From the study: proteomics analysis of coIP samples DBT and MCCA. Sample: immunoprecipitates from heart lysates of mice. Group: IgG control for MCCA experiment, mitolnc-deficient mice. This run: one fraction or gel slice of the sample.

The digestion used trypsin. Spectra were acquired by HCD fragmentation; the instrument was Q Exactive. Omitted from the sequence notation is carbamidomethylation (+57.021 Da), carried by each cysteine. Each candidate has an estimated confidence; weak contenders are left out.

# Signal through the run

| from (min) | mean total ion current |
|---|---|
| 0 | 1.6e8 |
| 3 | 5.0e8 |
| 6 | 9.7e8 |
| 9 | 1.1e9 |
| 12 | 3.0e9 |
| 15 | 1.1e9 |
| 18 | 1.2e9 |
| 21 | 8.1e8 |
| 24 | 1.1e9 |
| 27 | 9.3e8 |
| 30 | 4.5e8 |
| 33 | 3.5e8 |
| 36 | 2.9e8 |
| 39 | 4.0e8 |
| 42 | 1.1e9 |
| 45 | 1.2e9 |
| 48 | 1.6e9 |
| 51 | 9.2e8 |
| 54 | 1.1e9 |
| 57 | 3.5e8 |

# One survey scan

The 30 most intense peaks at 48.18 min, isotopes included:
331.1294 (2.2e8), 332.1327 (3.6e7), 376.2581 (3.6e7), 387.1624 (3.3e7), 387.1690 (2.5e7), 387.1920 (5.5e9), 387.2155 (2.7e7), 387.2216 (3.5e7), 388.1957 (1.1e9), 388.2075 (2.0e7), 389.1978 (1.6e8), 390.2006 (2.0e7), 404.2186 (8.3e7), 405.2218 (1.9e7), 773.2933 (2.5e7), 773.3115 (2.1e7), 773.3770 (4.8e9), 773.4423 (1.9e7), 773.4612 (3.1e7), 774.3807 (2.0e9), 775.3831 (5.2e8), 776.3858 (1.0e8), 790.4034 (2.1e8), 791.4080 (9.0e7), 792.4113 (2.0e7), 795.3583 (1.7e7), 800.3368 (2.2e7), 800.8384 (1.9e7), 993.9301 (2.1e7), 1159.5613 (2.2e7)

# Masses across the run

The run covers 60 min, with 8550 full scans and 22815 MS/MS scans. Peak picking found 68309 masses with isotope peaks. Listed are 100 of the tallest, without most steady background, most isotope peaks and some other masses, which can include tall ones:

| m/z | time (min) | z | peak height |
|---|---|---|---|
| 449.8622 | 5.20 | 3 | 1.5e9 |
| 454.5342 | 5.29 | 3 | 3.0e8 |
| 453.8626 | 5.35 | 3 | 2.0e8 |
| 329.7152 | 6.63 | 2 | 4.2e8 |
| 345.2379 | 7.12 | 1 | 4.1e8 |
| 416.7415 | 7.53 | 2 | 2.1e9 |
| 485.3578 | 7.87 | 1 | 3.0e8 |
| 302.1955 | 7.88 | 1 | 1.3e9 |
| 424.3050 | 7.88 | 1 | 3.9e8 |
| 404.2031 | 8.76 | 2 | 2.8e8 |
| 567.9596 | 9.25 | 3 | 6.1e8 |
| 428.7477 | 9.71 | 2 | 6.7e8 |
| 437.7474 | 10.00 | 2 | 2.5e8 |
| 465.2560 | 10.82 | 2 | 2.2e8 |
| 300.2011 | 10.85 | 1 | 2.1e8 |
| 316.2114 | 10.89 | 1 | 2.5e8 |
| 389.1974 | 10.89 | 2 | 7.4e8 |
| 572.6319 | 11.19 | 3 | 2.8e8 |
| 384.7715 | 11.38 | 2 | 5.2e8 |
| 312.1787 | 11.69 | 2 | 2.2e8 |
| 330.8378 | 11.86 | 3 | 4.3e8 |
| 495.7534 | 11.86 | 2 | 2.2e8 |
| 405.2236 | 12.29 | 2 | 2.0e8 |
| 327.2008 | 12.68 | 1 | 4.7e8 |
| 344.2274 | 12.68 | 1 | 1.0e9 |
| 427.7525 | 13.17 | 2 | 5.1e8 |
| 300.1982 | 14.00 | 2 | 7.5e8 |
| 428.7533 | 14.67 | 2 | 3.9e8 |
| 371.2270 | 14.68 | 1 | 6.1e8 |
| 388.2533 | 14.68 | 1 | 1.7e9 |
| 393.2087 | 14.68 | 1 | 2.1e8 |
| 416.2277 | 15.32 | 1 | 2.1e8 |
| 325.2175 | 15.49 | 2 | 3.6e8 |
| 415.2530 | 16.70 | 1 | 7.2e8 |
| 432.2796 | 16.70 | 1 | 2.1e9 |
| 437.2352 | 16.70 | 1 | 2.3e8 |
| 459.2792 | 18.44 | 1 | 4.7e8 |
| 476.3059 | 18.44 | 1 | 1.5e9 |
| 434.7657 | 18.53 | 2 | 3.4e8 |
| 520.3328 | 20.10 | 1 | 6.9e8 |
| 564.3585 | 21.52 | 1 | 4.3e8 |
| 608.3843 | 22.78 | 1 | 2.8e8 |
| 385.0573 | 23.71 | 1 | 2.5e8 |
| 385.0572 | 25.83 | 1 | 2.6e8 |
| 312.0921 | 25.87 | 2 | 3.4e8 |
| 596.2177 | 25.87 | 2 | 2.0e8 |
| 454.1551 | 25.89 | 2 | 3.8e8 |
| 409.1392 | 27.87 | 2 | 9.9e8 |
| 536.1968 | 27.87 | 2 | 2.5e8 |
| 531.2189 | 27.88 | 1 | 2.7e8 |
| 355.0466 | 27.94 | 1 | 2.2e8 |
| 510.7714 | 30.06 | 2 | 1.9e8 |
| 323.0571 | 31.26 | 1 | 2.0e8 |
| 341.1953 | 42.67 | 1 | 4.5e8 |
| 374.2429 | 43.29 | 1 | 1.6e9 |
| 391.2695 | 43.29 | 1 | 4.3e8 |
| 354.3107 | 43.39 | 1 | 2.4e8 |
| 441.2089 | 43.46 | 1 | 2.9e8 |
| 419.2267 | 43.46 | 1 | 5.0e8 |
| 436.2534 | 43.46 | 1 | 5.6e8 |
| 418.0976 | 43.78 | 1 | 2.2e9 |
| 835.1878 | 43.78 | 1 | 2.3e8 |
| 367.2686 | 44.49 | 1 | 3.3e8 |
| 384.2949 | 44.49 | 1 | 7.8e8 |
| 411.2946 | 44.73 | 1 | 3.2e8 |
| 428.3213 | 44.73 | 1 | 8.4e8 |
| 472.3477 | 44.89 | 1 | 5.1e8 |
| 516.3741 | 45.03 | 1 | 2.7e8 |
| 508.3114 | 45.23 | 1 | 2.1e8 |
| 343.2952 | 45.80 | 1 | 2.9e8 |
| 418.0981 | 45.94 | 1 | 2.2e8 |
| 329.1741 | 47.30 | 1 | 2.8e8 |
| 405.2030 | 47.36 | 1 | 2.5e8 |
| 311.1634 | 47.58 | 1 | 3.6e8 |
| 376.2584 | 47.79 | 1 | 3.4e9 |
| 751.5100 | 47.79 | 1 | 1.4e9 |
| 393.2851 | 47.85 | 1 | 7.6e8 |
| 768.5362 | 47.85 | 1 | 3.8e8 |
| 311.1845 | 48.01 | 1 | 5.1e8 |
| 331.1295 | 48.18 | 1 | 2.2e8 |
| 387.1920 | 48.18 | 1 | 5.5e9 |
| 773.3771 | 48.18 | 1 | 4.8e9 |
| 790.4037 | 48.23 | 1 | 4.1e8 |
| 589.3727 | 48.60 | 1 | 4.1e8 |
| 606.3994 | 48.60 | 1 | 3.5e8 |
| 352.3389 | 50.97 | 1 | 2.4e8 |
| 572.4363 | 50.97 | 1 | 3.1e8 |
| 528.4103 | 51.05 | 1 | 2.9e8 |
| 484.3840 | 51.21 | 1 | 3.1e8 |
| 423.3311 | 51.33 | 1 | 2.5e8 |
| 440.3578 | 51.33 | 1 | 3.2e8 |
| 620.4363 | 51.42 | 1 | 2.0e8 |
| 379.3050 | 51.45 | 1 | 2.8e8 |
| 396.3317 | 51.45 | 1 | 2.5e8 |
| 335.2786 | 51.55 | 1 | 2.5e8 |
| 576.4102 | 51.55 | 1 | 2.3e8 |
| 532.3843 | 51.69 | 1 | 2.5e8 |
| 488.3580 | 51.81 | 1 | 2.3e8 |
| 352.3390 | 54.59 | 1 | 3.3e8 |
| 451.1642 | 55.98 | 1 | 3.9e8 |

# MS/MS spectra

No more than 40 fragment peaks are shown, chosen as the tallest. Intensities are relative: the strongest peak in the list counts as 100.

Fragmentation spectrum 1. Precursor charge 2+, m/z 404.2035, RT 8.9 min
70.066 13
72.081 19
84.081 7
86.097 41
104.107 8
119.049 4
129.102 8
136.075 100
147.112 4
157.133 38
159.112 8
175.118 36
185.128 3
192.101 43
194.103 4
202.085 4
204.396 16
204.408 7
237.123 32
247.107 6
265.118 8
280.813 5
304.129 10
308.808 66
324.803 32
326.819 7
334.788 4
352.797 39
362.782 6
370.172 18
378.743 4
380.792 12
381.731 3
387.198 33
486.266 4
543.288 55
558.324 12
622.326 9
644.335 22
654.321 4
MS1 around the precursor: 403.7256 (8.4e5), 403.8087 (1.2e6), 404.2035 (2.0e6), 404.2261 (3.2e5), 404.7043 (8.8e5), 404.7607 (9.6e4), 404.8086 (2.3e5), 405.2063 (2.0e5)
What it could be:
#1 YTGVPDR (confidence 0.99)
Source protein: Ig kappa chain V-V region MOPC 21 (P01634) (or a close relative)
Peak assignments: immonium P at 70.066; immonium V at 72.081; immonium Y at 136.075; y1 at 175.118; a2 at 237.123; b2-18 at 247.107; b2 at 265.118; b3-18 at 304.129; y3-17 at 370.172; y3 at 387.198; y4 at 486.266; y5 at 543.288; y6 at 644.335

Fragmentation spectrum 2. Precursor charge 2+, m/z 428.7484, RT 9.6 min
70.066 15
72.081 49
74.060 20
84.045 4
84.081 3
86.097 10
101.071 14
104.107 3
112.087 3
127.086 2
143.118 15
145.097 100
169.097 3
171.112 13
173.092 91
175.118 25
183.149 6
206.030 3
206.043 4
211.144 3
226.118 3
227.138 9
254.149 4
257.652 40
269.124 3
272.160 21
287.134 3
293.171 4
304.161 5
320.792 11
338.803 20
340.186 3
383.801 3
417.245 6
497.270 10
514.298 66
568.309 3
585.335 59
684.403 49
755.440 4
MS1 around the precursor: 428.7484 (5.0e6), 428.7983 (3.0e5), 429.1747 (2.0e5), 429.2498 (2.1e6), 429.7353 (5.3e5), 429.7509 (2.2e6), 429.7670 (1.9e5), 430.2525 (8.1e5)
What it could be:
#1 TAVAPIER (confidence 0.99)
Source protein: ADP/ATP translocase 1 (Slc25a4, P48962) (or a close relative)
Peak assignments: immonium P at 70.066; immonium V at 72.081; a1 at 74.060; immonium E-18 at 84.045; immonium L/I at 86.097; immonium R-17 at 112.087; internal AV-28 at 143.118; a2 at 145.097; internal AP at 169.097; internal AV at 171.112; b2 at 173.092; y1 at 175.118; internal PI-28 at 183.149; internal PI at 211.144; b3-18 at 254.149; y4^2+ at 257.652; b3 at 272.160; y2-17 at 287.134; y5^2+ at 293.171; y2 at 304.161; internal PIE at 340.186; y3 at 417.245; y4-17 at 497.270; y4 at 514.298; y5-17 at 568.309; y5 at 585.335; y6 at 684.403; y7 at 755.440

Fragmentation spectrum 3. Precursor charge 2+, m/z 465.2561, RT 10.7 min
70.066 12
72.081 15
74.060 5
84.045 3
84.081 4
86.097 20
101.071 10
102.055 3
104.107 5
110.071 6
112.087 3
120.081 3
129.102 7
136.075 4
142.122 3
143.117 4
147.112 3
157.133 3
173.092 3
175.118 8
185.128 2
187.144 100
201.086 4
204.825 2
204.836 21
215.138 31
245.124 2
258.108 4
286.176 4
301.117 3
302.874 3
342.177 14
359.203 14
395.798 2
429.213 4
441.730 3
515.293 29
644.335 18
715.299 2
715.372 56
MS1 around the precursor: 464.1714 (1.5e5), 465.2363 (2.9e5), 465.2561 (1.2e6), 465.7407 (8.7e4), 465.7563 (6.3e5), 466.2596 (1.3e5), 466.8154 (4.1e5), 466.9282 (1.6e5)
What it could be:
#1 TLAEGVPSR (confidence 0.99)
Source protein: Immunoglobulin kappa variable 12-44 (Igkv12-44, A0A140T8M2)
Peak assignments: immonium P at 70.066; immonium V at 72.081; a1 at 74.060; immonium E-18 at 84.045; immonium L/I at 86.097; immonium E at 102.055; immonium R-17 at 112.087; internal LA-28 at 157.133; internal AE-28 at 173.092; y1 at 175.118; internal LA at 185.128; a2 at 187.144; internal AE at 201.086; b2 at 215.138; y2-17 at 245.124; internal AEG at 258.108; b3 at 286.176; y3-17 at 342.177; y3 at 359.203; y5 at 515.293; y6 at 644.335; y7 at 715.372

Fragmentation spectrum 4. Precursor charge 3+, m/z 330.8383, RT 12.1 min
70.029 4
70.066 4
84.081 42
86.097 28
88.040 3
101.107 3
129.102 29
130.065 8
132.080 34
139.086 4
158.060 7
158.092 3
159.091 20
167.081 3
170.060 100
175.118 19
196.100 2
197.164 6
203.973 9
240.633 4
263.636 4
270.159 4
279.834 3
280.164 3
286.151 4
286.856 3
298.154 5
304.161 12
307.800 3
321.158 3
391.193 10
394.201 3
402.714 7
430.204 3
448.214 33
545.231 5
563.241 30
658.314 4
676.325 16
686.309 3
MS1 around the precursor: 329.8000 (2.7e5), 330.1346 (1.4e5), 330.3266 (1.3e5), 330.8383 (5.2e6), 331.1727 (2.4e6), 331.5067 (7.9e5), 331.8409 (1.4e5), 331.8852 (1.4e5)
What it could be:
#1 WKIDGSER (confidence 0.99)
Source protein: Igk protein (Igk, Q58EU8)
Peak assignments: immonium K-17 at 84.081; immonium L/I at 86.097; immonium D at 88.040; immonium K at 101.107; b2^2+ at 158.092; immonium W at 159.091; y1 at 175.118; y3^2+ at 196.100; b4-17^2+ at 263.636; y2-18 at 286.151; b2-17 at 298.154; y2 at 304.161; y3 at 391.193; y7-17^2+ at 394.201; y7^2+ at 402.714; y4-18 at 430.204; y4 at 448.214; y5-18 at 545.231; y5 at 563.241; y6-18 at 658.314; y6 at 676.325

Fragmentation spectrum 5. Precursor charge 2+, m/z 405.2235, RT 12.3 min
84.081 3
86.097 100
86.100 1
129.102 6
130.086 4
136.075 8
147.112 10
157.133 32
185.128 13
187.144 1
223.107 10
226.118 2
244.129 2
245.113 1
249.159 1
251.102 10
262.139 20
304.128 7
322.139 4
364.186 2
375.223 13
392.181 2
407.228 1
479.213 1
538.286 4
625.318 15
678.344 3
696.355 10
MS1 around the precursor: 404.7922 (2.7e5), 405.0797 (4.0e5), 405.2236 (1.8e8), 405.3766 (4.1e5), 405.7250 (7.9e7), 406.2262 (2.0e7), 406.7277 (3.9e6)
What it could be:
#1 LASYLDK (confidence 0.99)
Source protein: Keratin, type I cytoskeletal 10 (KRT10, P13645, Homo sapiens) (or a close relative), a common contaminant
Peak assignments: immonium K-17 at 84.081; immonium L/I at 86.097; y1-18 at 129.102; y1-17 at 130.086; immonium Y at 136.075; y1 at 147.112; a2 at 157.133; b2 at 185.128; internal SY-28 at 223.107; y2-18 at 244.129; y2-17 at 245.113; internal SY at 251.102; y2 at 262.139; internal ASY-18 at 304.128; internal ASY at 322.139; internal SYL at 364.186; y3 at 375.223; internal YLD at 392.181; internal SYLD at 479.213; y4 at 538.286; y5 at 625.318; y6-18 at 678.344; y6 at 696.355

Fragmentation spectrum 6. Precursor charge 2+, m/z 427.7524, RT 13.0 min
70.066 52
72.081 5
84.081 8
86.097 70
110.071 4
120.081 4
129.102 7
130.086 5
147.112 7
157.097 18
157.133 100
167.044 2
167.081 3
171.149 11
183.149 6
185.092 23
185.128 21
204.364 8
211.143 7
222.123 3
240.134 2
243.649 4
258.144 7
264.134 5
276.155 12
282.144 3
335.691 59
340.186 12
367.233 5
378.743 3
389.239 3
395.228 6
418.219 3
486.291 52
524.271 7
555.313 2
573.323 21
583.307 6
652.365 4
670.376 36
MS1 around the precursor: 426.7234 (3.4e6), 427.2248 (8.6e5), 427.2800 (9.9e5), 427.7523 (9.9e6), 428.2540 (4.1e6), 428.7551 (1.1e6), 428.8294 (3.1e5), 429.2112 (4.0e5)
What it could be:
#1 ALPSPIEK (confidence 0.99)
Source protein: Ig-like domain-containing protein (Q9D8L4)
Peak assignments: immonium P at 70.066; immonium K-17 at 84.081; immonium L/I at 86.097; y1-18 at 129.102; y1-17 at 130.086; y1 at 147.112; internal PS-28 at 157.097; a2 at 157.133; internal PS-18 at 167.081; internal LP-28 at 183.149; internal PS at 185.092; b2 at 185.128; internal LP at 211.143; y4^2+ at 243.649; y2-18 at 258.144; internal PSP-18 at 264.134; y2 at 276.155; internal PSP at 282.144; y6^2+ at 335.691; internal PIE at 340.186; y3 at 389.239; internal LPSP at 395.228; y4 at 486.291; internal PSPIE at 524.271; y5-18 at 555.313; y5 at 573.323; y6-18 at 652.365; y6 at 670.376

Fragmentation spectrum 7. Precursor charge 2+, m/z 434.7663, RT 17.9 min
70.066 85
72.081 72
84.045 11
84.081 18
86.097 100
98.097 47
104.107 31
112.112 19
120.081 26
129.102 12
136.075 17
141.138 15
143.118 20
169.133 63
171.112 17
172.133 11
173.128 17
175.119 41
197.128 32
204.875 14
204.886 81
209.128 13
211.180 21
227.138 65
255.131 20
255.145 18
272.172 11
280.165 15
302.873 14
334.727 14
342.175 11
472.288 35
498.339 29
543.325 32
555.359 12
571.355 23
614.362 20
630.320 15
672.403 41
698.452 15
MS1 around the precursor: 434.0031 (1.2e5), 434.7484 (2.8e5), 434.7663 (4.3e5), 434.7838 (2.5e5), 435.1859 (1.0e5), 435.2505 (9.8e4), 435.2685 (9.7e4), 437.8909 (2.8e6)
What it could be:
#1 LSPVISPR (confidence 0.95)
Source protein: Phosphodiesterase (Pde4d, F6QFD1)
Peak assignments: immonium P at 70.066; immonium V at 72.081; immonium L/I at 86.097; a2 at 173.128; y1 at 175.119; y2-17 at 255.145; y2 at 272.172; b3-18 at 280.165; y3-17 at 342.175; y4 at 472.288; y5 at 571.355

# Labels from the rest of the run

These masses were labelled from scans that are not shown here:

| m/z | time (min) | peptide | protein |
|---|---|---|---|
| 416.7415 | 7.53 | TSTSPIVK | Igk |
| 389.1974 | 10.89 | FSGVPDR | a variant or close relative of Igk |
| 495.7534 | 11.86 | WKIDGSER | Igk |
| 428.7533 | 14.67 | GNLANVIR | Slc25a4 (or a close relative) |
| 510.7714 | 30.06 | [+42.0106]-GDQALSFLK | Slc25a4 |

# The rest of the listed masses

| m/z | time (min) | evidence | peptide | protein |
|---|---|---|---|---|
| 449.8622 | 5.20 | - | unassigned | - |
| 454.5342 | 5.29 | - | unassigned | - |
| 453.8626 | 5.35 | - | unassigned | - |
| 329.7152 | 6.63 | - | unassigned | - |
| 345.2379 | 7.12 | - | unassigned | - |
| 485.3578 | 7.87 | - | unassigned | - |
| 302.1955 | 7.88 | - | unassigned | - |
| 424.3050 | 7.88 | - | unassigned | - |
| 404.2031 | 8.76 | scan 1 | YTGVPDR | Ig kappa chain V-V region MOPC 21 (P01634) (or a close relative) |
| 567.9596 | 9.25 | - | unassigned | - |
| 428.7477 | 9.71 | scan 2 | TAVAPIER | Slc25a4 (or a close relative) |
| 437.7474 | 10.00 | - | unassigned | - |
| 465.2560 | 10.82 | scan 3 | TLAEGVPSR | Igkv12-44 |
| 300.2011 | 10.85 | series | likely an ethoxylated polymer, in a series 44.026 Da apart in neutral mass | - |
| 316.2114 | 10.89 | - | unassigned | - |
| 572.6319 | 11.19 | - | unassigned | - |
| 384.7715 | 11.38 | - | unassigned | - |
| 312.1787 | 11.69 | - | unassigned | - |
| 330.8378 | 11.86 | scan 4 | WKIDGSER | Igk |
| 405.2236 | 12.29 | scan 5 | LASYLDK | KRT10 of Homo sapiens (or a close relative), a contaminant |
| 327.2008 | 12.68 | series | likely an ethoxylated polymer, in a series 44.026 Da apart in neutral mass | - |
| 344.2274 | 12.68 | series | likely an ethoxylated polymer, in a series 44.026 Da apart in neutral mass | - |
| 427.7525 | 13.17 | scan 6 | ALPSPIEK | Ig-like domain-containing protein (Q9D8L4) |
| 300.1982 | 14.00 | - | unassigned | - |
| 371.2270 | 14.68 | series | likely an ethoxylated polymer, in a series 44.026 Da apart in neutral mass | - |
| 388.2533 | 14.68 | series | likely an ethoxylated polymer, in a series 44.026 Da apart in neutral mass | - |
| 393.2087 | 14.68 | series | likely an ethoxylated polymer, in a series 44.026 Da apart in neutral mass | - |
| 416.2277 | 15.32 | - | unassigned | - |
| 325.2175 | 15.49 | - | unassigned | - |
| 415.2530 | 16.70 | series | likely an ethoxylated polymer, in a series 44.026 Da apart in neutral mass | - |
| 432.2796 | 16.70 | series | likely an ethoxylated polymer, in a series 44.026 Da apart in neutral mass | - |
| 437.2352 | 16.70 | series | likely an ethoxylated polymer, in a series 44.026 Da apart in neutral mass | - |
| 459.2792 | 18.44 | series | likely an ethoxylated polymer, in a series 44.026 Da apart in neutral mass | - |
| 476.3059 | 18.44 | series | likely an ethoxylated polymer, in a series 44.026 Da apart in neutral mass | - |
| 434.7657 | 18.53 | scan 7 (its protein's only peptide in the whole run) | LSPVISPR | Pde4d (rests on one peptide) |
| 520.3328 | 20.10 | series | likely an ethoxylated polymer, in a series 44.026 Da apart in neutral mass | - |
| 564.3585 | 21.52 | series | likely an ethoxylated polymer, in a series 44.026 Da apart in neutral mass | - |
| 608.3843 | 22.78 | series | likely an ethoxylated polymer, in a series 44.026 Da apart in neutral mass | - |
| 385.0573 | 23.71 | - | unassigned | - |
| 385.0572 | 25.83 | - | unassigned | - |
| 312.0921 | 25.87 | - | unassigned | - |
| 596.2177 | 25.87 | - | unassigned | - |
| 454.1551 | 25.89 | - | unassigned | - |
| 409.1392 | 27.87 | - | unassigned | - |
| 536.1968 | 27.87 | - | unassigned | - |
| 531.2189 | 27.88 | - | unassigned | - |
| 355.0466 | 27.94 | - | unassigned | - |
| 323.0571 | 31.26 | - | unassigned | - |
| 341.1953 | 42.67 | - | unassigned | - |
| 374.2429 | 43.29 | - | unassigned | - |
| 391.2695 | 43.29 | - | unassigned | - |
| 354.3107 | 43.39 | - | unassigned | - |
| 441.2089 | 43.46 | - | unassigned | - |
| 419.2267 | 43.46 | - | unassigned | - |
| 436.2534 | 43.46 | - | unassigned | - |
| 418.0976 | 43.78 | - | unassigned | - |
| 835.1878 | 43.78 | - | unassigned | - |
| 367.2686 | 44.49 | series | likely an ethoxylated polymer, in a series 44.026 Da apart in neutral mass | - |
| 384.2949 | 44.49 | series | likely an ethoxylated polymer, in a series 44.026 Da apart in neutral mass | - |
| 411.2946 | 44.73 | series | likely an ethoxylated polymer, in a series 44.026 Da apart in neutral mass | - |
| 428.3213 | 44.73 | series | likely an ethoxylated polymer, in a series 44.026 Da apart in neutral mass | - |
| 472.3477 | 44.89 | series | likely an ethoxylated polymer, in a series 44.026 Da apart in neutral mass | - |
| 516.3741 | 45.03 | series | likely an ethoxylated polymer, in a series 44.026 Da apart in neutral mass | - |
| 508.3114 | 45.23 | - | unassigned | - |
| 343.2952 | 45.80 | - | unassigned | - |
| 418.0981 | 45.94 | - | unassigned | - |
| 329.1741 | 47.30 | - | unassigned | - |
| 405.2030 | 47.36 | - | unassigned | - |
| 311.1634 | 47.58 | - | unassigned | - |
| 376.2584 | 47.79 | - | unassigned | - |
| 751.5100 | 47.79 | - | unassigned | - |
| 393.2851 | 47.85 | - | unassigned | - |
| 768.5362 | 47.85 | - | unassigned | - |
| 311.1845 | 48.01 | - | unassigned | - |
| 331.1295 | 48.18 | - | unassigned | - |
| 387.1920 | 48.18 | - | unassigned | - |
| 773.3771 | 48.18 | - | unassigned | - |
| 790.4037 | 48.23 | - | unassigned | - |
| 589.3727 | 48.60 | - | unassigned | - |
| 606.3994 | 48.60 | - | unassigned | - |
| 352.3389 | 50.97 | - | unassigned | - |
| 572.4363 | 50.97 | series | likely an ethoxylated polymer, in a series 44.026 Da apart in neutral mass | - |
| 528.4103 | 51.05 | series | likely an ethoxylated polymer, in a series 44.026 Da apart in neutral mass | - |
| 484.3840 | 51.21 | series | likely an ethoxylated polymer, in a series 44.026 Da apart in neutral mass | - |
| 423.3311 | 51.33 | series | likely an ethoxylated polymer, in a series 44.026 Da apart in neutral mass | - |
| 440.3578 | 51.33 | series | likely an ethoxylated polymer, in a series 44.026 Da apart in neutral mass | - |
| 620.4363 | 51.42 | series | likely an ethoxylated polymer, in a series 44.026 Da apart in neutral mass | - |
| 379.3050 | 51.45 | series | likely an ethoxylated polymer, in a series 44.026 Da apart in neutral mass | - |
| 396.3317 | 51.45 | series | likely an ethoxylated polymer, in a series 44.026 Da apart in neutral mass | - |
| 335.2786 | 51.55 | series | likely an ethoxylated polymer, in a series 44.026 Da apart in neutral mass | - |
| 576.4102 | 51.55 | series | likely an ethoxylated polymer, in a series 44.026 Da apart in neutral mass | - |
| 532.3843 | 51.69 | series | likely an ethoxylated polymer, in a series 44.026 Da apart in neutral mass | - |
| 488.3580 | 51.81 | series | likely an ethoxylated polymer, in a series 44.026 Da apart in neutral mass | - |
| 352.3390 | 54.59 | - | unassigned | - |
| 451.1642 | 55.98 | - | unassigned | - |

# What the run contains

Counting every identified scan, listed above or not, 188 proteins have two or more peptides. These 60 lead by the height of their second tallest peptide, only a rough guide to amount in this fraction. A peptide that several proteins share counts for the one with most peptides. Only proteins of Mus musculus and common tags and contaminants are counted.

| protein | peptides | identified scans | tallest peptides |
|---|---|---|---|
| Igk protein (Igk, Q58EU8) | 67 | 205 | 2.1e9 7.4e8 5.7e8 |
| ADP/ATP translocase 1 (Slc25a4, P48962) | 30 | 96 | 6.7e8 5.9e8 3.9e8 |
| Immunoglobulin kappa variable 12-44 (Igkv12-44, A0A140T8M2) | 4 | 9 | 2.2e8 1.5e8 1.4e6 |
| Myosin light chain 3 (Myl3, P09542) | 18 | 41 | 1.3e8 1.3e8 9.4e7 |
| Keratin, type I cytoskeletal 10 (KRT10, P13645, Homo sapiens), a common contaminant | 34 | 68 | 2.0e8 1.1e8 5.9e7 |
| Keratin, type II cytoskeletal 1 (KRT1, P04264, Homo sapiens), a common contaminant | 35 | 99 | 1.3e8 9.6e7 8.5e7 |
| Ig kappa chain V-V region MOPC 21 (P01634) | 6 | 14 | 2.8e8 9.5e7 2.7e7 |
| Ig kappa chain V-II region 2S1.3 (P01629) | 2 | 9 | 1.8e8 8.7e7 |
| Trypsin (P00761, Sus scrofa), a common contaminant | 7 | 70 | 4.2e9 6.1e7 9.2e6 |
| Ig-like domain-containing protein (Q9D8L4) | 28 | 65 | 5.1e8 6.0e7 5.4e7 |
| ATP synthase F(1) complex subunit gamma, mitochondrial (Atp5f1c, Q91VR2) | 14 | 33 | 9.6e7 5.1e7 4.4e7 |
| Anti-HIV fusion peptide monocolonal anitbody light chain vFP5.01 (A0A2S0DFH5) | 3 | 11 | 6.1e7 4.0e7 4.6e6 |
| Immunoglobulin kappa chain variable 6-17 (Igkv6-17, P01633) | 4 | 12 | 1.4e8 3.9e7 3.5e7 |
| Solute carrier family 25 member 3 (Slc25a3, Q8VEM8) | 13 | 24 | 6.3e7 3.7e7 2.3e7 |
| Keratin, type II cytoskeletal 2 epidermal (KRT2, P35908, Homo sapiens), a common contaminant | 28 | 36 | 4.8e7 3.5e7 3.1e7 |
| Immunoglobulin G-binding protein G (spg, P06654, Streptococcus sp.), a common contaminant | 8 | 19 | 4.8e7 2.9e7 1.8e7 |
| Ighg protein (Ighg, Q91Z05) | 15 | 33 | 5.4e7 2.6e7 2.0e7 |
| Anti-human Langerin 2G3 lambda chain (G0YP42) | 8 | 25 | 5.5e7 2.5e7 1.1e7 |
| Keratin, type I cytoskeletal 9 (KRT9, P35527, Homo sapiens), a common contaminant | 24 | 48 | 4.0e7 2.3e7 2.0e7 |
| Cytochrome b-c1 complex subunit Rieske, mitochondrial (Uqcrfs1, Q9CR68) | 10 | 16 | 4.0e7 2.3e7 1.8e7 |
| ATP synthase peripheral stalk subunit b, mitochondrial (Atp5pb, Q9CQQ7) | 10 | 19 | 1.1e8 2.2e7 1.7e7 |
| Immunoglobulin kappa variable 1-132 (Igkv1-132, A0A0B4J1H9) | 3 | 4 | 3.5e7 2.2e7 6.3e6 |
| Electron transfer flavoprotein subunit beta (Etfb, Q9DCW4) | 11 | 17 | 2.1e7 1.8e7 1.2e7 |
| Enoyl-CoA delta isomerase 1, mitochondrial (Eci1, P42125) | 11 | 24 | 1.7e7 1.7e7 1.6e7 |
| Mitochondrial 2-oxoglutarate/malate carrier protein (Slc25a11, Q9CR62) | 18 | 28 | 1.5e7 1.5e7 1.1e7 |
| Anti-VIPase light chain variable region (Q8K1F2) | 9 | 26 | 7.9e7 1.5e7 8.6e6 |
| ADP/ATP translocase 2 (Slc25a5, P51881) | 5 | 12 | 2.8e7 1.5e7 9.5e6 |
| Troponin I, cardiac muscle (Tnni3, P48787) | 9 | 14 | 1.0e7 9.9e6 8.5e6 |
| Immunoglobulin kappa chain variable 9-120 (Igkv9-120, P01639) | 3 | 8 | 1.3e7 9.7e6 4.1e6 |
| Immunoglobulin heavy constant gamma 2A (Ighg2a, P01865) (or a close relative) | 5 | 11 | 7.1e7 8.7e6 4.9e6 |
| Small ribosomal subunit protein eS4 (Rps4x, P62702) | 6 | 7 | 1.8e7 8.3e6 3.7e6 |
| Large ribosomal subunit protein eL13 (Rpl13, P47963) | 6 | 8 | 1.0e7 8.1e6 5.8e6 |
| Mitochondrial carnitine/acylcarnitine carrier protein (Slc25a20, Q9Z2Z6) | 7 | 9 | 9.4e6 7.9e6 6.9e6 |
| Protein NipSnap homolog 2 (Nipsnap2, O55126) | 6 | 8 | 8.7e6 7.8e6 6.2e6 |
| 3-hydroxyacyl-CoA dehydrogenase type-2 (Hsd17b10, O08756) | 11 | 15 | 2.8e7 7.6e6 6.4e6 |
| Small ribosomal subunit protein uS4 (Rps9, Q6ZWN5) | 7 | 7 | 4.5e7 7.0e6 5.6e6 |
| Aberrantly recombined kappa chain Vk8/J1 region (A2N494) | 2 | 4 | 1.5e7 6.4e6 |
| Ig heavy chain V region 441 (P01806) | 3 | 4 | 8.1e6 6.0e6 1.6e6 |
| Keratin, type II cytoskeletal 5 (KRT5, P13647, Homo sapiens), a common contaminant | 19 | 22 | 8.6e6 5.9e6 5.8e6 |
| Keratin, type I cytoskeletal 14 (KRT14, P02533, Homo sapiens), a common contaminant | 13 | 17 | 5.9e6 5.8e6 5.5e6 |
| Prohibitin 1 (Phb1, P67778) | 10 | 11 | 7.0e6 5.7e6 4.3e6 |
| Ig gamma-3 chain C region (P03987) | 6 | 6 | 9.5e6 5.3e6 2.2e6 |
| ScFv 6H8 protein (scFv 6H8, Q7TQM2) | 3 | 10 | 1.2e7 5.1e6 8.7e5 |
| Small ribosomal subunit protein mS26 (Mrps26, Q80ZS3) | 6 | 6 | 6.2e6 4.9e6 3.2e6 |
| Non-selective voltage-gated ion channel VDAC2 (Vdac2, Q60930) | 5 | 5 | 6.4e6 4.9e6 3.0e6 |
| MAb 31C6 light chain (LC, A0A0B6VQ20) | 5 | 13 | 2.2e7 4.8e6 3.6e6 |
| D-beta-hydroxybutyrate dehydrogenase, mitochondrial (Bdh1, Q80XN0) | 8 | 10 | 6.0e6 4.5e6 3.7e6 |
| Ras-related protein Rab-11B (Rab11b, P46638) (or a close relative) | 7 | 7 | 4.5e6 4.4e6 3.7e6 |
| Glutamine amidotransferase-like class 1 domain-containing protein 3, mitochondrial (Gatd3, Q9D172) | 2 | 3 | 5.4e6 4.4e6 |
| Prohibitin-2 (Phb2, O35129) | 7 | 8 | 4.6e6 4.3e6 3.2e6 |
| Four and a half LIM domains protein 2 (Fhl2, O70433) | 3 | 3 | 7.7e6 4.2e6 9.6e5 |
| Ig kappa chain V-V region MOPC 149 (P01636) | 2 | 3 | 1.1e7 4.2e6 |
| Heat shock protein beta-1 (Hspb1, P14602) | 7 | 10 | 4.6e6 4.1e6 2.5e6 |
| Enoyl-CoA hydratase, mitochondrial (Echs1, Q8BH95) | 7 | 8 | 7.8e6 4.1e6 2.5e6 |
| Albumin (ALB, P02769, Bos taurus), a common contaminant | 8 | 9 | 5.3e6 3.8e6 9.0e5 |
| Succinate dehydrogenase [ubiquinone] iron-sulfur subunit, mitochondrial (Sdhb, Q9CQA3) | 9 | 11 | 4.1e6 3.7e6 3.3e6 |
| ENSMUSG00000076577 protein (Igkv8-30, Q52L64) | 4 | 10 | 4.0e7 3.7e6 2.3e6 |
| Triosephosphate isomerase (Tpi1, P17751) | 7 | 7 | 8.5e6 3.7e6 2.5e6 |
| Actin, alpha cardiac muscle 1 (Actc1, P68033) (or a close relative) | 7 | 7 | 4.2e6 3.7e6 2.3e6 |
| Non-selective voltage-gated ion channel VDAC1 (Vdac1, Q60932) | 10 | 10 | 1.3e7 3.5e6 3.4e6 |